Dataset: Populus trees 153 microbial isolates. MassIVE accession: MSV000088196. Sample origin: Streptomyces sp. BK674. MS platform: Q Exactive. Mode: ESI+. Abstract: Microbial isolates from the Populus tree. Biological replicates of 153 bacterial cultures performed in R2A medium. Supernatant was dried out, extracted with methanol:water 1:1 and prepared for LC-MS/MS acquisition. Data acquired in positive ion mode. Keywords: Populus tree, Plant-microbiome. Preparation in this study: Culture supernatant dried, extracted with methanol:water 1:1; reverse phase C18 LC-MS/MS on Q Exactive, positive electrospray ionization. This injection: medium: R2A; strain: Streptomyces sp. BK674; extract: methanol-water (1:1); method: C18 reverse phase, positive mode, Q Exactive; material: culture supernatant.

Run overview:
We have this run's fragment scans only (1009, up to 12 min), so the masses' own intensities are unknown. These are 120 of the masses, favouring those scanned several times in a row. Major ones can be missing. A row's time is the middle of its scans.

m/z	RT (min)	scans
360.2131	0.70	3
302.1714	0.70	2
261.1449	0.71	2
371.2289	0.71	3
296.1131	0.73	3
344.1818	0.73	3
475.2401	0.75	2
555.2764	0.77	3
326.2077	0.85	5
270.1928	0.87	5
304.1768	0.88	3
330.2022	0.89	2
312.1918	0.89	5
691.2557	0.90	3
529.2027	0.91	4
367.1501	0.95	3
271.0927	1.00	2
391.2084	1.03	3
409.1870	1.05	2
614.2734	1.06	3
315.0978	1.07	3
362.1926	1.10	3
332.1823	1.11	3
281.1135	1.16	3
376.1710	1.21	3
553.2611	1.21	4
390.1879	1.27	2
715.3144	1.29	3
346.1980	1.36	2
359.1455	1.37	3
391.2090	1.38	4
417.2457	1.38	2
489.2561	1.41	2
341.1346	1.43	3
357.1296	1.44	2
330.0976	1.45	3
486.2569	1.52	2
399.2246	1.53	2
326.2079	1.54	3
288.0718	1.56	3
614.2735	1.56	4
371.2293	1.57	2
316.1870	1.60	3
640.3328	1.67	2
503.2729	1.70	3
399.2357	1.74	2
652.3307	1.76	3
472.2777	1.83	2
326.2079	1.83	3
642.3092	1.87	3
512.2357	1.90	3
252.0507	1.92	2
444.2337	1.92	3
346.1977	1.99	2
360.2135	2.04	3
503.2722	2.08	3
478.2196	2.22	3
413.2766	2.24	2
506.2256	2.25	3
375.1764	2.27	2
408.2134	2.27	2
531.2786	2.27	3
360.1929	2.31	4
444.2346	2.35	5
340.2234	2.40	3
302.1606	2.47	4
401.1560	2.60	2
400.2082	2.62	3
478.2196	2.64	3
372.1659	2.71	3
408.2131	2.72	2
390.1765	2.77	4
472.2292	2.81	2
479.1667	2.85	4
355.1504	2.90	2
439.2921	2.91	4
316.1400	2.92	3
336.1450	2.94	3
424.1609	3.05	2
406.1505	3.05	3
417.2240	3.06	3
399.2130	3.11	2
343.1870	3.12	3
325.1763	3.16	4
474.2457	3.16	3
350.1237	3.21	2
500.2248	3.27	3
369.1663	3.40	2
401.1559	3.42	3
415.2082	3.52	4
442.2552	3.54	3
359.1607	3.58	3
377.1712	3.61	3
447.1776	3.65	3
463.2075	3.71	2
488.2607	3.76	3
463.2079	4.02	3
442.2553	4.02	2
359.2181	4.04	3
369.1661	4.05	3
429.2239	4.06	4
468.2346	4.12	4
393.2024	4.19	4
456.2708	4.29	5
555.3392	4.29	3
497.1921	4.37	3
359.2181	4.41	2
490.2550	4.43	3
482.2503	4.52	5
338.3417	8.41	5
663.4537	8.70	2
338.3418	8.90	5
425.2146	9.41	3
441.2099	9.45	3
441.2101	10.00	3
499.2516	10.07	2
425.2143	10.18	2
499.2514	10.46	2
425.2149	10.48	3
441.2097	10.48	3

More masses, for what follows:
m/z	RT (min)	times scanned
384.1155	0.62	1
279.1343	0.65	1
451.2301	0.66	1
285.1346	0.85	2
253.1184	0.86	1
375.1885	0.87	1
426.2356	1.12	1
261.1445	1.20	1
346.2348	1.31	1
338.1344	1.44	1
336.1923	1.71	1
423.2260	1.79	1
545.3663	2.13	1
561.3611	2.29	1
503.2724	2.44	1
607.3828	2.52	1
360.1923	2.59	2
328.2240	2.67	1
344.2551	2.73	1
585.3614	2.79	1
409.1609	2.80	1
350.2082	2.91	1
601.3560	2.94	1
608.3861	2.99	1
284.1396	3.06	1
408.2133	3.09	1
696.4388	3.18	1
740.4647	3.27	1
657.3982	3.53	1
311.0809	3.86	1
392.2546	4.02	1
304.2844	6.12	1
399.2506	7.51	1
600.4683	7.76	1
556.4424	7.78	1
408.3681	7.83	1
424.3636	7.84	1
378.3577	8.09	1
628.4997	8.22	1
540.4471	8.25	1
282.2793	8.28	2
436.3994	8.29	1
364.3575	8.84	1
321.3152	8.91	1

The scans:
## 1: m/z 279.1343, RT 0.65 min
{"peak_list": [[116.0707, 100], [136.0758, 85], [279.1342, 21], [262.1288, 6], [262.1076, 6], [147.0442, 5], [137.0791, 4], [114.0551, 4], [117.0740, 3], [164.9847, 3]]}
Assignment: C14H18N2O4, seen as [M+H]+. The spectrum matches tyrosyl-proline, NC(Cc1ccc(O)cc1)C(=O)N1CCCC1C(=O)O (MSI level 2). Stereochemistry is not determined. Compound class: Organic acids and derivatives / Carboxylic acids and derivatives.
Peak assignments: 114.0551 = C5H8NO2+ (*N1CCCC1C(=O)O); 116.0707 = C5H10NO2+ (*N1CCCC1C(=O)O); 136.0758 = C8H10NO+ tyrosine immonium; 147.0442 = C9H7O2+; 262.1076 = C14H16NO4+ (loss of NH3); 279.1342 = C14H19N2O4+ precursor

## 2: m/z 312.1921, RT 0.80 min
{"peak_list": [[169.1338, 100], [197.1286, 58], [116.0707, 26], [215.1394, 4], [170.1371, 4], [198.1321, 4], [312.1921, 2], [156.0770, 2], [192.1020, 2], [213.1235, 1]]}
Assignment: Tentatively Pro-Val-Pro, CC(C)C(NC(=O)C1CCCN1)C(=O)N1CCCC1C(=O)O or a related isomer (C15H25N3O4, [M+H]+). Estimated probability 0.52. Class: Carboxylic acids and derivatives.
Ranked candidates for C15H25N3O4 [M+H]+: Pro-Val-Pro, CC(C)C(NC(=O)C1CCCN1)C(=O)N1CCCC1C(=O)O (0.42); Val-pro-pro, CC(C)C(N)C(=O)N1CCCC1C(=O)N1CCCC1C(=O)O (0.11); other (0.47)
Peak assignments: 116.0707 = C5H10NO2+; 169.1338 = C9H17N2O+; 197.1286 = C10H17N2O2+; 215.1394 = C10H19N2O3+ (loss of C5H7NO); 312.1921 = C15H26N3O4+ precursor

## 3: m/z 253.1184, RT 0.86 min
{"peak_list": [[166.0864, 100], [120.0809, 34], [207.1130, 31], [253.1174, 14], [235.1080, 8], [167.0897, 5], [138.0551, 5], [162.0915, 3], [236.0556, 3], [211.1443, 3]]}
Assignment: C12H16N2O4, [M+H]+: Ser-phe or an isomer (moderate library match). NC(CO)C(=O)NC(Cc1ccccc1)C(=O)O. Class: Organic acids and derivatives > Carboxylic acids and derivatives.
Peak assignments: 162.0915 = C10H12NO+ (loss of C2H5NO3); 166.0864 = C9H12NO2+ (loss of C3H5NO2); 207.1130 = C11H15N2O2+ (loss of CH2O2); 235.1080 = C12H15N2O3+ (loss of H2O); 253.1174 = C12H17N2O4+ precursor

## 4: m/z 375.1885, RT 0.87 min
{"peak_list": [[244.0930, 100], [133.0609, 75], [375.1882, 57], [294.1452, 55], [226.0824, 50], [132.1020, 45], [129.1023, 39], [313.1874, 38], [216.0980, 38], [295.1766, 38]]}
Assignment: Tentatively Glu-Asn-Ile, CCC(C)C(NC(=O)C(CC(N)=O)NC(=O)C(N)CCC(=O)O)C(=O)O or a related isomer (C15H26N4O7, [M+H]+). Estimated probability 0.50.
Peak assignments: 132.1020 = C6H14NO2+; 133.0609 = C4H9N2O3+; 216.0980 = C8H14N3O4+; 226.0824 = C9H12N3O4+; 244.0930 = C9H14N3O5+; 294.1452 = C14H20N3O4+; 295.1766 = C14H23N4O3+ (loss of CH4O4); 313.1874 = C14H25N4O4+ (loss of CH2O3); 375.1882 = C15H27N4O7+ precursor

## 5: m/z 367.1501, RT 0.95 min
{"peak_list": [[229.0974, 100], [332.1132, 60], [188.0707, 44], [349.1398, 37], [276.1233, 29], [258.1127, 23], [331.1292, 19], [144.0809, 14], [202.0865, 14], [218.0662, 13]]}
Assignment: [M+H]+ of C17H22N2O7; probably 1-beta-D-Glucopyranosyl-L-tryptophan, NC(Cc1cn(C2OC(CO)C(O)C(O)C2O)c2ccccc12)C(=O)O or a near isomer. Estimated probability 0.84.
Peak assignments: 144.0809 = C10H10N+; 188.0707 = C11H10NO2+; 202.0865 = C12H12NO2+; 218.0662 = C8H12NO6+; 229.0974 = C13H13N2O2+; 258.1127 = C15H16NO3+; 276.1233 = C15H18NO4+ (loss of C2H5NO3); 331.1292 = C17H19N2O5+ (loss of 2 H2O); 332.1132 = C17H18NO6+ (loss of H2O + NH3); 349.1398 = C17H21N2O6+ (loss of H2O)

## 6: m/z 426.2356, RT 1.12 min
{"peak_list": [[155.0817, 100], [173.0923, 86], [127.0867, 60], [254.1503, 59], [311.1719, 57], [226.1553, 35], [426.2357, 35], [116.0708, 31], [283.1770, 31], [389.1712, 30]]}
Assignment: [M+H]+ of C19H31N5O6; probably CC(C)C(NC(=O)C1CCCN1C(=O)CN)C(=O)NCC(=O)N1CCCC1C(=O)O or a near isomer. Estimated probability 0.72. Class: Polypeptides.
Peak assignments: 116.0708 = C5H10NO2+; 127.0867 = C6H11N2O+; 155.0817 = C7H11N2O2+; 173.0923 = C7H13N2O3+; 226.1553 = C11H20N3O2+; 254.1503 = C12H20N3O3+; 283.1770 = C13H23N4O3+; 311.1719 = C14H23N4O4+; 426.2357 = C19H32N5O6+ precursor

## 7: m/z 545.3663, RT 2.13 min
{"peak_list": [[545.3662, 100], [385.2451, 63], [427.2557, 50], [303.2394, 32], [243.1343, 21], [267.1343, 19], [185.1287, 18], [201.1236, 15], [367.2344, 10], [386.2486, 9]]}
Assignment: Tentatively CC(=O)N(O)CCCCCNC(=O)CCC(=O)NCCCCCNC(=O)CCC(=O)N(O)CCCCCN or a related isomer (C25H48N6O7, [M+H]+). Estimated probability 0.52. Class: Fatty Acyls.
Ranked candidates for C25H48N6O7 [M+H]+: CC(=O)N(O)CCCCCNC(=O)CCC(=O)NCCCCCNC(=O)CCC(=O)N(O)CCCCCN (0.28); CC(=O)N(O)CCCCCNC(=O)CCC(=O)N(O)CCCCCNC(=O)CCC(=O)NCCCCCN (0.12); other (0.60)
Peak assignments: 185.1287 = C9H17N2O2+; 201.1236 = C9H17N2O3+; 243.1343 = C11H19N2O4+; 267.1343 = C13H19N2O4+; 303.2394 = C14H31N4O3+; 367.2344 = C18H31N4O4+; 385.2451 = C18H33N4O5+; 427.2557 = C20H35N4O6+; 545.3662 = C25H49N6O7+ precursor

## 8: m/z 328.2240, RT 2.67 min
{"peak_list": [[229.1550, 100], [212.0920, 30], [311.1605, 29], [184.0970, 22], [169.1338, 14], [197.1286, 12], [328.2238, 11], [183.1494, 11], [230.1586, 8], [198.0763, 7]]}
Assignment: Tentatively CCC(C)C(NC(=O)C1CCCN1C(=O)C(N)C(C)C)C(=O)O or a related isomer (C16H29N3O4, [M+H]+). Estimated probability 0.50.
Peak assignments: 169.1338 = C9H17N2O+; 183.1494 = C10H19N2O+; 184.0970 = C9H14NO3+; 197.1286 = C10H17N2O2+; 198.0763 = C9H12NO4+; 212.0920 = C10H14NO4+; 229.1550 = C11H21N2O3+ (loss of C5H9NO); 328.2238 = C16H30N3O4+ precursor

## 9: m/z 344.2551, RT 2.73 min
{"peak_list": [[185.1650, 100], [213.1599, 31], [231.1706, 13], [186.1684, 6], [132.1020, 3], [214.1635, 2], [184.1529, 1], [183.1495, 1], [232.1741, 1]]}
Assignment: Tentatively Ile-Val-Leu, CCC(C)C(N)C(=O)NC(C(=O)NC(CC(C)C)C(=O)O)C(C)C or a related isomer (C17H33N3O4, [M+H]+). Estimated probability 0.50. Class: Polypeptides.
Peak assignments: 185.1650 = C10H21N2O+; 213.1599 = C11H21N2O2+; 231.1706 = C11H23N2O3+

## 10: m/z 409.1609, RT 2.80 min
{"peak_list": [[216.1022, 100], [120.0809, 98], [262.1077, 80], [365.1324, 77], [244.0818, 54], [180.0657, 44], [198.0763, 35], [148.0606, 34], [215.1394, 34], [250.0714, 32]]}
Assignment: Tentatively O=C(O)CCCC(=O)NC(CCC(=O)O)C(=O)NC(Cc1ccccc1)C(=O)O or a related isomer (C19H24N2O8, [M+H]+). Estimated probability 0.52. Class: Carboxylic acids and derivatives.
Ranked candidates for C19H24N2O8 [M+H]+: O=C(O)CCCC(=O)NC(CCC(=O)O)C(=O)NC(Cc1ccccc1)C(=O)O (0.33); other (0.67)
Peak assignments: 148.0606 = C5H10NO4+; 180.0657 = C9H10NO3+; 198.0763 = C9H12NO4+; 215.1394 = C10H19N2O3+; 216.1022 = C13H14NO2+; 244.0818 = C10H14NO6+; 250.0714 = C12H12NO5+; 262.1077 = C14H16NO4+

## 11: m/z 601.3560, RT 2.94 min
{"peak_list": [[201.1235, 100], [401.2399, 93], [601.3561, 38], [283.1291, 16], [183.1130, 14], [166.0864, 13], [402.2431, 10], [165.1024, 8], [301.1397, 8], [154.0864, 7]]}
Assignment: Level 2: deferrioxamine E | C27H48N6O9 | [M+H]+ | O=C1CCC(=O)NCCCCCN(O)C(=O)CCC(=O)NCCCCCN(O)C(=O)CCC(=O)NCCCCCN1O.
Peak assignments: 154.0864 = C8H12NO2+; 165.1024 = C9H13N2O+; 166.0864 = C9H12NO2+; 183.1130 = C9H15N2O2+; 201.1235 = C9H17N2O3+; 283.1291 = C13H19N2O5+; 301.1397 = C13H21N2O6+; 401.2399 = C18H33N4O6+; 601.3561 = C27H49N6O9+ precursor

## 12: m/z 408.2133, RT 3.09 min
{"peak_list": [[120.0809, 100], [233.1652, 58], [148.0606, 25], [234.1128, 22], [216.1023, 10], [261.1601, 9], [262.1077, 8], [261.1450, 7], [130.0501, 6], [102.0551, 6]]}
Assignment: Tentatively Phe-Leu-Glu, CC(C)CC(NC(=O)C(N)Cc1ccccc1)C(=O)NC(CCC(=O)O)C(=O)O or a related isomer (C20H29N3O6, [M+H]+). Estimated probability 0.52.
Ranked candidates for C20H29N3O6 [M+H]+: Phe-Leu-Glu, CC(C)CC(NC(=O)C(N)Cc1ccccc1)C(=O)NC(CCC(=O)O)C(=O)O (0.15); Phe-Ile-Glu, CCC(C)C(NC(=O)C(N)Cc1ccccc1)C(=O)NC(CCC(=O)O)C(=O)O (0.11); Ile-Phe-Glu, CCC(C)C(N)C(=O)NC(Cc1ccccc1)C(=O)NC(CCC(=O)O)C(=O)O (0.03); other (0.71)
Peak assignments: 102.0551 = C4H8NO2+; 130.0501 = C5H8NO3+; 148.0606 = C5H10NO4+; 216.1023 = C13H14NO2+; 233.1652 = C14H21N2O+; 234.1128 = C13H16NO3+; 261.1450 = C11H21N2O5+; 261.1601 = C15H21N2O2+; 262.1077 = C14H16NO4+

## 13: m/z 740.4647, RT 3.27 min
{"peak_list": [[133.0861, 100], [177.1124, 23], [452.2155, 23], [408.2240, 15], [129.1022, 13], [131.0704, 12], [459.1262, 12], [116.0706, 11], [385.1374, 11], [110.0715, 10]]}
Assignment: [M+NH4]+ of C32H66O17; probably HO-PEG16-OH, OCCOCCOCCOCCOCCOCCOCCOCCOCCOCCOCCOCCOCCOCCOCCOCCO or a near isomer. Estimated probability 0.77. Class: Organooxygen compounds.
Ranked candidates for C32H66O17 [M+NH4]+: HO-PEG16-OH, OCCOCCOCCOCCOCCOCCOCCOCCOCCOCCOCCOCCOCCOCCOCCOCCO (0.26); other (0.74)
Peak assignments: 131.0704 = C6H11O3+; 133.0861 = C6H13O3+; 177.1124 = C8H17O4+; 385.1374 = C17H23NO9+•

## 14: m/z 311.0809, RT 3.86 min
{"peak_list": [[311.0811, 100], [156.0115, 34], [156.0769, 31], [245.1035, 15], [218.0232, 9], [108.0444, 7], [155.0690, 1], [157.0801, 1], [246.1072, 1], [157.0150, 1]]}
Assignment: C12H14N4O4S, seen as [M+H]+. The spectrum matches Sulfadimethoxine, COc1cc(NS(=O)(=O)c2ccc(N)cc2)nc(OC)n1 (MSI level 2). Regioisomers cannot be ruled out by MS2. (Benzenoids > Benzene and substituted derivatives).
Peak assignments: 108.0444 = C6H6NO+; 156.0115 = C6H6NO2S+ (*S(=O)(=O)c1ccc(N)cc1); 156.0769 = C6H10N3O2+ (*Nc1cc(OC)nc(OC)n1); 218.0232 = C6H8N3O4S+ (*S(=O)(=O)Nc1cc(OC)nc(OC)n1); 245.1035 = C12H13N4O2+ (loss of H2O2S); 311.0811 = C12H15N4O4S+ precursor

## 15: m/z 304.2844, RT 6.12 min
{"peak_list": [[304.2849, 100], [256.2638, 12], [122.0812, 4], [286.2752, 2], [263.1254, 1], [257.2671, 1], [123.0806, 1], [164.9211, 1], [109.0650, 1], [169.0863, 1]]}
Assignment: Tentatively N,N-bis(2-hydroxyethyl)tridecan-1-amine oxide, CCCCCCCCCCCCC[N+]([O-])(CCO)CCO or a related isomer (C17H37NO3, [M+H]+). Estimated probability 0.67. Class: Organonitrogen compounds.
Peak assignments: 109.0650 = C7H9O+; 122.0812 = C4H12NO3+; 123.0806 = C8H11O+; 256.2638 = C16H34NO+ (loss of CH4O2); 286.2752 = C17H36NO2+ (loss of H2O); 304.2849 = C17H38NO3+ precursor

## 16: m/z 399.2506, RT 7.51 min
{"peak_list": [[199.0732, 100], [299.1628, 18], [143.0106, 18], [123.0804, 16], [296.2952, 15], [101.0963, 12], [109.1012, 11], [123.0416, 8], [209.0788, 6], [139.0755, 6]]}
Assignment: Likely Tri(butoxyethyl)phosphate, CCCCOCCOP(=O)(OCCOCCCC)OCCOCCCC (C18H39O7P, [M+H]+). Estimated probability 0.89. Class: Organic phosphoric acids and derivatives.
Ranked candidates for C18H39O7P [M+H]+: Tri(butoxyethyl)phosphate, CCCCOCCOP(=O)(OCCOCCCC)OCCOCCCC (0.89); other (0.11)
Peak assignments: 101.0963 = C6H13O+ (*CCOCCCC); 109.1012 = C8H13+; 123.0804 = C8H11O+; 139.0755 = C8H11O2+; 143.0106 = C2H8O5P+; 199.0732 = C6H16O5P+; 299.1628 = C12H28O6P+ (*OP(=O)(OCCOCCCC)OCCOCCCC)

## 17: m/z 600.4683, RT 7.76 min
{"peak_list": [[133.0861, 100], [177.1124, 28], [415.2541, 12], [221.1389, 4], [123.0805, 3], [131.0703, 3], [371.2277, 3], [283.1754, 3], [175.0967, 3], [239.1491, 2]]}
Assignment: [M+NH4]+ of C30H62O10; probably Polidocanol, CCCCCCCCCCCCOCCOCCOCCOCCOCCOCCOCCOCCOCCO or a near isomer. Estimated probability 0.76. Class: Organooxygen compounds.
Peak assignments: 133.0861 = C6H13O3+; 177.1124 = C8H17O4+; 415.2541 = C18H39O10+

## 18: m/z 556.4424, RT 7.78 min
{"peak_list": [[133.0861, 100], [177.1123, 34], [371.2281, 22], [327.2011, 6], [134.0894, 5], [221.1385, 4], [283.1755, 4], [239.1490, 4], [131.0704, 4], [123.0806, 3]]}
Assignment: Tentatively Octaethylene glycol monododecyl ether, CCCCCCCCCCCCOCCOCCOCCOCCOCCOCCOCCOCCO or a related isomer (C28H58O9, [M+NH4]+). Estimated probability 0.68. Class: Organooxygen compounds.
Peak assignments: 133.0861 = C6H13O3+; 177.1123 = C8H17O4+; 221.1385 = C10H21O5+; 283.1755 = C12H27O7+; 327.2011 = C14H31O8+; 371.2281 = C16H35O9+

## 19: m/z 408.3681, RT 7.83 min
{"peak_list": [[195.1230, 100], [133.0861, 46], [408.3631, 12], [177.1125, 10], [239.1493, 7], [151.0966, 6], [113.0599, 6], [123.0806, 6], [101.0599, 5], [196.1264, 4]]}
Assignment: Tentatively 2-[2-[2-(2-tetradecoxyethoxy)ethoxy]ethoxy]ethanol, CCCCCCCCCCCCCCOCCOCCOCCOCCO or a related isomer (C22H46O5, [M+NH4]+). Estimated probability 0.69. Class: Organooxygen compounds.
Peak assignments: 101.0599 = C5H9O2+; 113.0599 = C6H9O2+; 123.0806 = C8H11O+; 151.0966 = C6H15O4+; 195.1230 = C8H19O5+

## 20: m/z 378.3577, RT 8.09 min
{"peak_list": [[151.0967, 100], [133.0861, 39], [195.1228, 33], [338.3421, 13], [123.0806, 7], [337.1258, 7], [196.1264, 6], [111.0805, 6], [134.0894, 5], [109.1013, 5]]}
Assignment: Tentatively 2-[2-(2-pentadecoxyethoxy)ethoxy]ethanol, CCCCCCCCCCCCCCCOCCOCCOCCO or a related isomer (C21H44O4, [M+NH4]+). Estimated probability 0.55.
Peak assignments: 109.1013 = C8H13+; 111.0805 = C7H11O+; 123.0806 = C8H11O+; 151.0967 = C6H15O4+

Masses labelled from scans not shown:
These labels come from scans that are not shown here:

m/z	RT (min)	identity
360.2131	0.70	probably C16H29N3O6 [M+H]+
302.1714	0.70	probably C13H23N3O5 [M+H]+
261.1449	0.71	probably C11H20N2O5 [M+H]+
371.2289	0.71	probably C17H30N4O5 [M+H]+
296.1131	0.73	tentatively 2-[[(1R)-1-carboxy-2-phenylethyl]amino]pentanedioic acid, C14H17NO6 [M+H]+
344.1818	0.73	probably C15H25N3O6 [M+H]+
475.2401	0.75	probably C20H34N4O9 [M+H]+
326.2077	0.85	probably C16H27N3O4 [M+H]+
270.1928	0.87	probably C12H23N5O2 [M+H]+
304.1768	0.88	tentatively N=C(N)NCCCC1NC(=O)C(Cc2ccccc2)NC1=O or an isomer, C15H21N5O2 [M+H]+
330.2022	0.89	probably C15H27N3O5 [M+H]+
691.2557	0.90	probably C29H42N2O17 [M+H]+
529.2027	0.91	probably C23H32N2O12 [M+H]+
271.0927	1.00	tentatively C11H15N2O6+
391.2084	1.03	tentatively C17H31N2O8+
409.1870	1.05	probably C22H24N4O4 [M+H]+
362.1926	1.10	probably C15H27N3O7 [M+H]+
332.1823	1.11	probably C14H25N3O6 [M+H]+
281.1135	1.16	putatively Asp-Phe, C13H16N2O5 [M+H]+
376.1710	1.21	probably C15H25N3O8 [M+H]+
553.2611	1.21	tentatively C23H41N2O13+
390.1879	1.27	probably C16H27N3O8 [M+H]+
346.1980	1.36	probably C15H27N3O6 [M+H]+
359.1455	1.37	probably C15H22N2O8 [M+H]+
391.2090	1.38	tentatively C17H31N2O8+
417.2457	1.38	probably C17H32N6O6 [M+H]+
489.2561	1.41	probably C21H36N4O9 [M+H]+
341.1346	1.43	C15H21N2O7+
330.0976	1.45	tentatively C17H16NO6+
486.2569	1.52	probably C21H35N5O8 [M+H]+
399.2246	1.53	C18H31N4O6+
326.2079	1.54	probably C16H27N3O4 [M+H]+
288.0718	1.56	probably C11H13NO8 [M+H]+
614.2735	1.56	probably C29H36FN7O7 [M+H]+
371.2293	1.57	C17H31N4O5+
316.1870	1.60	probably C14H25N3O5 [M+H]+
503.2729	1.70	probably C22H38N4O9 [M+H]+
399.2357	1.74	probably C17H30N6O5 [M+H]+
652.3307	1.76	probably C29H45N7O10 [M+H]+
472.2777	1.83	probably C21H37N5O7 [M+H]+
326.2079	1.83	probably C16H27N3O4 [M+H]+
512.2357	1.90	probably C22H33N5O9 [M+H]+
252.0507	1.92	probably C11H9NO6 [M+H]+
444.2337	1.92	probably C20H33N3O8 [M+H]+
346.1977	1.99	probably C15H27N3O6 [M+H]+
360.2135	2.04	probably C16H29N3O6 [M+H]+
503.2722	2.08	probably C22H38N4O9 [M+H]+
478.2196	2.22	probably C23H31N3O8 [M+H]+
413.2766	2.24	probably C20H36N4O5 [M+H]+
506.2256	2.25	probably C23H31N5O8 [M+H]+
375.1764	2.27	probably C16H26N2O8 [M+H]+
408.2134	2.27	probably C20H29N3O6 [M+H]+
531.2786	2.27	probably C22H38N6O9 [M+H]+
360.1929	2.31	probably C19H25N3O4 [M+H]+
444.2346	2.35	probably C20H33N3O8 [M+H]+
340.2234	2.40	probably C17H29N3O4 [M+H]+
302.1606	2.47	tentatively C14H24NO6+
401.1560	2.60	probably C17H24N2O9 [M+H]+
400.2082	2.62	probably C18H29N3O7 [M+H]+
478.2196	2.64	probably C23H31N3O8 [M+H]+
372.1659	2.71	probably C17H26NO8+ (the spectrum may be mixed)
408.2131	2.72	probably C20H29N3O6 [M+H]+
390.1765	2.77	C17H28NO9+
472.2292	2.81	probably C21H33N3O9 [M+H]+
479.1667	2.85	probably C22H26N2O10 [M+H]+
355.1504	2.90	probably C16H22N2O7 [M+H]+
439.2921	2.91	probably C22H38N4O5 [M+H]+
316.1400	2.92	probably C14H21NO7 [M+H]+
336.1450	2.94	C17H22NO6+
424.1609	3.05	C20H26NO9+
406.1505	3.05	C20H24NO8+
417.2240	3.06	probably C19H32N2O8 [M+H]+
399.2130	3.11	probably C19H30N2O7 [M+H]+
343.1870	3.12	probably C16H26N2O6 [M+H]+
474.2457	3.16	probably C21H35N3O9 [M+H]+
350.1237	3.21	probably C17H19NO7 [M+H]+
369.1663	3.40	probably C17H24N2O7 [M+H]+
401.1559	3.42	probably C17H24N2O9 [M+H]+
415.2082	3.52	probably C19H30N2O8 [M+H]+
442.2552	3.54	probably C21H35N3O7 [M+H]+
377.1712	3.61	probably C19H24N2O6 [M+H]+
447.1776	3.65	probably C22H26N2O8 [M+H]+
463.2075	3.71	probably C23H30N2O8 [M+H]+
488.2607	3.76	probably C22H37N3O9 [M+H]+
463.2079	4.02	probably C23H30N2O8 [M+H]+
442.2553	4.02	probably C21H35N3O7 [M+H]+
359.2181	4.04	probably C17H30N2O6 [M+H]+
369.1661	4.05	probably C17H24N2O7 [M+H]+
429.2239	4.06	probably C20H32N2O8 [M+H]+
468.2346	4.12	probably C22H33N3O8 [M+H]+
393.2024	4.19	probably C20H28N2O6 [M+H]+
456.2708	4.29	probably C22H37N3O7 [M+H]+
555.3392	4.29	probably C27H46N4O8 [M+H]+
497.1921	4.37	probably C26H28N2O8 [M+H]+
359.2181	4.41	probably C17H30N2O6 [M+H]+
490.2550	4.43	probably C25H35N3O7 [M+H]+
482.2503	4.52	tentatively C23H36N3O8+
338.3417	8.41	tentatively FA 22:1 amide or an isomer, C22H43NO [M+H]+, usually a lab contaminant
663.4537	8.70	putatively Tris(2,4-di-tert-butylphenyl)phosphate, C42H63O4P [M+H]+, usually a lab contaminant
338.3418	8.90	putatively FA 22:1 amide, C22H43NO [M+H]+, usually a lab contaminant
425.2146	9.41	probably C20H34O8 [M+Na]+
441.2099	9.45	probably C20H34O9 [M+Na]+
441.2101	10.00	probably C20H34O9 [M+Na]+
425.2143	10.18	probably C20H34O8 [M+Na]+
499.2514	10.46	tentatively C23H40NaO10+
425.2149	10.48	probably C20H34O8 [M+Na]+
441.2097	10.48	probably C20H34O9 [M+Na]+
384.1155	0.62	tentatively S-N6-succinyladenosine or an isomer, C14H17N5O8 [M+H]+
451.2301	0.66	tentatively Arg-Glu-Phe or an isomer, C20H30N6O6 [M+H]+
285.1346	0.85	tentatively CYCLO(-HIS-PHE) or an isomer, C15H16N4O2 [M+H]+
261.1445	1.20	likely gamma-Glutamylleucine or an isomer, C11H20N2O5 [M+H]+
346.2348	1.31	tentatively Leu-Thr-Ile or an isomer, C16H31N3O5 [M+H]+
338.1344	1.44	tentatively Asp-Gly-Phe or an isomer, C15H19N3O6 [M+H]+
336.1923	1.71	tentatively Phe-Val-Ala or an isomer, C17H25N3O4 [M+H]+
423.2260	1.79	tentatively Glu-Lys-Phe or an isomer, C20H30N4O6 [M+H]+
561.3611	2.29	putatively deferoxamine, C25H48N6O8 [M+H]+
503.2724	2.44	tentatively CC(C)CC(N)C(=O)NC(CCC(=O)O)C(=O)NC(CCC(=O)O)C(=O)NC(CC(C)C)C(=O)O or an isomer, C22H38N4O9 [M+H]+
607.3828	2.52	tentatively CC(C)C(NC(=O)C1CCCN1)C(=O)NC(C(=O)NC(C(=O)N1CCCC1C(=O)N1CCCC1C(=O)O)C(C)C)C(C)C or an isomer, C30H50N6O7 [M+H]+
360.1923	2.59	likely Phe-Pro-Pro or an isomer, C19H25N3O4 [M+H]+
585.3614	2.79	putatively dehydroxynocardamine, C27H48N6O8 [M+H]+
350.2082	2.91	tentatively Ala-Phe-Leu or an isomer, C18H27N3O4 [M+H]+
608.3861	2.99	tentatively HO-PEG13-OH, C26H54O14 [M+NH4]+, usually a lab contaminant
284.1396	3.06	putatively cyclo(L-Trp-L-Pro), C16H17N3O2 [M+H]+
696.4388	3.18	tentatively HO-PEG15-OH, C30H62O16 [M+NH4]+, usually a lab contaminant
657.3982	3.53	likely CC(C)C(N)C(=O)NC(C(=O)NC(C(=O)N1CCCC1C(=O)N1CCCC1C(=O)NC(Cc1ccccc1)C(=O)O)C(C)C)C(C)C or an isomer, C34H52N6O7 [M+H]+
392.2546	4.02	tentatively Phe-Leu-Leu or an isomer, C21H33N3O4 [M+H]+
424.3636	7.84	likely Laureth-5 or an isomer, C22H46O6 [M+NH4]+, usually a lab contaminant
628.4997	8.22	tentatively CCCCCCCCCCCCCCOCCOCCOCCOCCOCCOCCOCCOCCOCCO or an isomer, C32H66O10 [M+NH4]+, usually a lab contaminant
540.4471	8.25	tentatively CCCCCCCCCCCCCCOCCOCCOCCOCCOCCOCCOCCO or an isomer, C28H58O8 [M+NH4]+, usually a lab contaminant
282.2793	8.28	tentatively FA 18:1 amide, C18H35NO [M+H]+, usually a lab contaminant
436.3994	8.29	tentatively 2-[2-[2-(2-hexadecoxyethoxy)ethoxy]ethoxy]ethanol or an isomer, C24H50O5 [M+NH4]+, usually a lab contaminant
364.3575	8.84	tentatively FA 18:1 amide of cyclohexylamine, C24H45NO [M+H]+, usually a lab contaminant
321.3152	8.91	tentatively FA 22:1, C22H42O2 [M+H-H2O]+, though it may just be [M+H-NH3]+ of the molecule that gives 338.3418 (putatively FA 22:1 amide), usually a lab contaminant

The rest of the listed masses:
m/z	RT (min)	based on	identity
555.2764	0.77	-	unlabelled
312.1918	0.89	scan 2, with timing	tentatively Pro-Val-Pro or an isomer, C15H25N3O4 [M+H]+, though it may just be [M+H-H2O]+ of the molecule that gives 330.2022 (C15H27N3O5)
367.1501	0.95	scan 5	likely 1-beta-D-Glucopyranosyl-L-tryptophan or an isomer, C17H22N2O7 [M+H]+
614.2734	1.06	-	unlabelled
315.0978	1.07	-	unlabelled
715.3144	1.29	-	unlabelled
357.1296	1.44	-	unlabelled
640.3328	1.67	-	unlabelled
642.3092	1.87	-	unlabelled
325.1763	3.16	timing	probably [M+H-H2O]+ of the molecule that gives 343.1870 (C16H26N2O6)
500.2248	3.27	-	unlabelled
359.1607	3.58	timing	probably [M+H-H2O]+ of the molecule that gives 377.1712 (C19H24N2O6)
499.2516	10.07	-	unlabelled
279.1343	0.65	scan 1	putatively tyrosyl-proline, C14H18N2O4 [M+H]+
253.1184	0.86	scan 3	tentatively Ser-phe or an isomer, C12H16N2O4 [M+H]+
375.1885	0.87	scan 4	tentatively Glu-Asn-Ile or an isomer, C15H26N4O7 [M+H]+
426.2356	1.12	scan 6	likely CC(C)C(NC(=O)C1CCCN1C(=O)CN)C(=O)NCC(=O)N1CCCC1C(=O)O or an isomer, C19H31N5O6 [M+H]+
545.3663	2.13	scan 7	tentatively CC(=O)N(O)CCCCCNC(=O)CCC(=O)NCCCCCNC(=O)CCC(=O)N(O)CCCCCN or an isomer, C25H48N6O7 [M+H]+
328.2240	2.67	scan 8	tentatively CCC(C)C(NC(=O)C1CCCN1C(=O)C(N)C(C)C)C(=O)O or an isomer, C16H29N3O4 [M+H]+
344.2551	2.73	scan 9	tentatively Ile-Val-Leu or an isomer, C17H33N3O4 [M+H]+
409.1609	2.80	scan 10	tentatively O=C(O)CCCC(=O)NC(CCC(=O)O)C(=O)NC(Cc1ccccc1)C(=O)O or an isomer, C19H24N2O8 [M+H]+
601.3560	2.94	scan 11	putatively deferrioxamine E, C27H48N6O9 [M+H]+
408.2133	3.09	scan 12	tentatively Phe-Leu-Glu or an isomer, C20H29N3O6 [M+H]+
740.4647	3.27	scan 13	likely HO-PEG16-OH or an isomer, C32H66O17 [M+NH4]+, usually a lab contaminant
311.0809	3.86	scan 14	putatively Sulfadimethoxine, C12H14N4O4S [M+H]+, often an added standard
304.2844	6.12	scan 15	tentatively N,N-bis(2-hydroxyethyl)tridecan-1-amine oxide or an isomer, C17H37NO3 [M+H]+, usually a lab contaminant
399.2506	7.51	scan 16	likely Tri(butoxyethyl)phosphate, C18H39O7P [M+H]+, usually a lab contaminant
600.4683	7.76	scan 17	likely Polidocanol or an isomer, C30H62O10 [M+NH4]+, usually a lab contaminant
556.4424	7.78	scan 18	tentatively Octaethylene glycol monododecyl ether or an isomer, C28H58O9 [M+NH4]+, usually a lab contaminant
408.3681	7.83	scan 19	tentatively 2-[2-[2-(2-tetradecoxyethoxy)ethoxy]ethoxy]ethanol or an isomer, C22H46O5 [M+NH4]+, usually a lab contaminant
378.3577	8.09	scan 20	tentatively 2-[2-(2-pentadecoxyethoxy)ethoxy]ethanol or an isomer, C21H44O4 [M+NH4]+, usually a lab contaminant

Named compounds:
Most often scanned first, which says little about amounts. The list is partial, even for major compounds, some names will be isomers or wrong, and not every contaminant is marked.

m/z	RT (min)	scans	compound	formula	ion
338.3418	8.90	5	putatively FA 22:1 amide, usually a lab contaminant	C22H43NO	[M+H]+
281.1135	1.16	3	putatively Asp-Phe	C13H16N2O5	[M+H]+
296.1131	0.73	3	tentatively 2-[[(1R)-1-carboxy-2-phenylethyl]amino]pentanedioic acid	C14H17NO6	[M+H]+
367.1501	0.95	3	likely 1-beta-D-Glucopyranosyl-L-tryptophan or an isomer	C17H22N2O7	[M+H]+
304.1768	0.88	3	tentatively N=C(N)NCCCC1NC(=O)C(Cc2ccccc2)NC1=O or an isomer	C15H21N5O2	[M+H]+
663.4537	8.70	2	putatively Tris(2,4-di-tert-butylphenyl)phosphate, usually a lab contaminant	C42H63O4P	[M+H]+
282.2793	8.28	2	tentatively FA 18:1 amide, usually a lab contaminant	C18H35NO	[M+H]+
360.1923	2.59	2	likely Phe-Pro-Pro or an isomer	C19H25N3O4	[M+H]+
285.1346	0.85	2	tentatively CYCLO(-HIS-PHE) or an isomer	C15H16N4O2	[M+H]+
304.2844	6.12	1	tentatively N,N-bis(2-hydroxyethyl)tridecan-1-amine oxide or an isomer, usually a lab contaminant	C17H37NO3	[M+H]+
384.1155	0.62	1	tentatively S-N6-succinyladenosine or an isomer	C14H17N5O8	[M+H]+
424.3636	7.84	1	likely Laureth-5 or an isomer, usually a lab contaminant	C22H46O6	[M+NH4]+
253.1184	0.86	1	tentatively Ser-phe or an isomer	C12H16N2O4	[M+H]+
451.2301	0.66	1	tentatively Arg-Glu-Phe or an isomer	C20H30N6O6	[M+H]+
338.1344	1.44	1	tentatively Asp-Gly-Phe or an isomer	C15H19N3O6	[M+H]+
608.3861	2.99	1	tentatively HO-PEG13-OH, usually a lab contaminant	C26H54O14	[M+NH4]+
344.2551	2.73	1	tentatively Ile-Val-Leu or an isomer	C17H33N3O4	[M+H]+
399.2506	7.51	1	likely Tri(butoxyethyl)phosphate, usually a lab contaminant	C18H39O7P	[M+H]+
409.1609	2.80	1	tentatively O=C(O)CCCC(=O)NC(CCC(=O)O)C(=O)NC(Cc1ccccc1)C(=O)O or an isomer	C19H24N2O8	[M+H]+
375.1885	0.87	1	tentatively Glu-Asn-Ile or an isomer	C15H26N4O7	[M+H]+
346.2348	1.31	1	tentatively Leu-Thr-Ile or an isomer	C16H31N3O5	[M+H]+
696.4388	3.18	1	tentatively HO-PEG15-OH, usually a lab contaminant	C30H62O16	[M+NH4]+
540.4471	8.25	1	tentatively CCCCCCCCCCCCCCOCCOCCOCCOCCOCCOCCOCCO or an isomer, usually a lab contaminant	C28H58O8	[M+NH4]+
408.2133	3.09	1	tentatively Phe-Leu-Glu or an isomer	C20H29N3O6	[M+H]+
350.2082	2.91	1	tentatively Ala-Phe-Leu or an isomer	C18H27N3O4	[M+H]+
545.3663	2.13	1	tentatively CC(=O)N(O)CCCCCNC(=O)CCC(=O)NCCCCCNC(=O)CCC(=O)N(O)CCCCCN or an isomer	C25H48N6O7	[M+H]+
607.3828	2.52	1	tentatively CC(C)C(NC(=O)C1CCCN1)C(=O)NC(C(=O)NC(C(=O)N1CCCC1C(=O)N1CCCC1C(=O)O)C(C)C)C(C)C or an isomer	C30H50N6O7	[M+H]+
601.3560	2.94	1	putatively deferrioxamine E	C27H48N6O9	[M+H]+
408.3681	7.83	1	tentatively 2-[2-[2-(2-tetradecoxyethoxy)ethoxy]ethoxy]ethanol or an isomer, usually a lab contaminant	C22H46O5	[M+NH4]+
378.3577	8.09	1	tentatively 2-[2-(2-pentadecoxyethoxy)ethoxy]ethanol or an isomer, usually a lab contaminant	C21H44O4	[M+NH4]+
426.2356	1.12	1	likely CC(C)C(NC(=O)C1CCCN1C(=O)CN)C(=O)NCC(=O)N1CCCC1C(=O)O or an isomer	C19H31N5O6	[M+H]+
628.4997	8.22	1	tentatively CCCCCCCCCCCCCCOCCOCCOCCOCCOCCOCCOCCOCCOCCO or an isomer, usually a lab contaminant	C32H66O10	[M+NH4]+
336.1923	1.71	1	tentatively Phe-Val-Ala or an isomer	C17H25N3O4	[M+H]+
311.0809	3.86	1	putatively Sulfadimethoxine, often an added standard	C12H14N4O4S	[M+H]+
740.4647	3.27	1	likely HO-PEG16-OH or an isomer, usually a lab contaminant	C32H66O17	[M+NH4]+
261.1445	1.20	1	likely gamma-Glutamylleucine or an isomer	C11H20N2O5	[M+H]+
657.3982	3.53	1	likely CC(C)C(N)C(=O)NC(C(=O)NC(C(=O)N1CCCC1C(=O)N1CCCC1C(=O)NC(Cc1ccccc1)C(=O)O)C(C)C)C(C)C or an isomer	C34H52N6O7	[M+H]+
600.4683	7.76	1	likely Polidocanol or an isomer, usually a lab contaminant	C30H62O10	[M+NH4]+
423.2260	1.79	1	tentatively Glu-Lys-Phe or an isomer	C20H30N4O6	[M+H]+
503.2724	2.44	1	tentatively CC(C)CC(N)C(=O)NC(CCC(=O)O)C(=O)NC(CCC(=O)O)C(=O)NC(CC(C)C)C(=O)O or an isomer	C22H38N4O9	[M+H]+
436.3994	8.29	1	tentatively 2-[2-[2-(2-hexadecoxyethoxy)ethoxy]ethoxy]ethanol or an isomer, usually a lab contaminant	C24H50O5	[M+NH4]+
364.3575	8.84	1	tentatively FA 18:1 amide of cyclohexylamine, usually a lab contaminant	C24H45NO	[M+H]+
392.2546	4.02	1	tentatively Phe-Leu-Leu or an isomer	C21H33N3O4	[M+H]+
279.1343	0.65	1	putatively tyrosyl-proline	C14H18N2O4	[M+H]+
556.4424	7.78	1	tentatively Octaethylene glycol monododecyl ether or an isomer, usually a lab contaminant	C28H58O9	[M+NH4]+
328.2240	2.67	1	tentatively CCC(C)C(NC(=O)C1CCCN1C(=O)C(N)C(C)C)C(=O)O or an isomer	C16H29N3O4	[M+H]+
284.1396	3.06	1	putatively cyclo(L-Trp-L-Pro)	C16H17N3O2	[M+H]+
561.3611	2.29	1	putatively deferoxamine	C25H48N6O8	[M+H]+
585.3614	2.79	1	putatively dehydroxynocardamine	C27H48N6O8	[M+H]+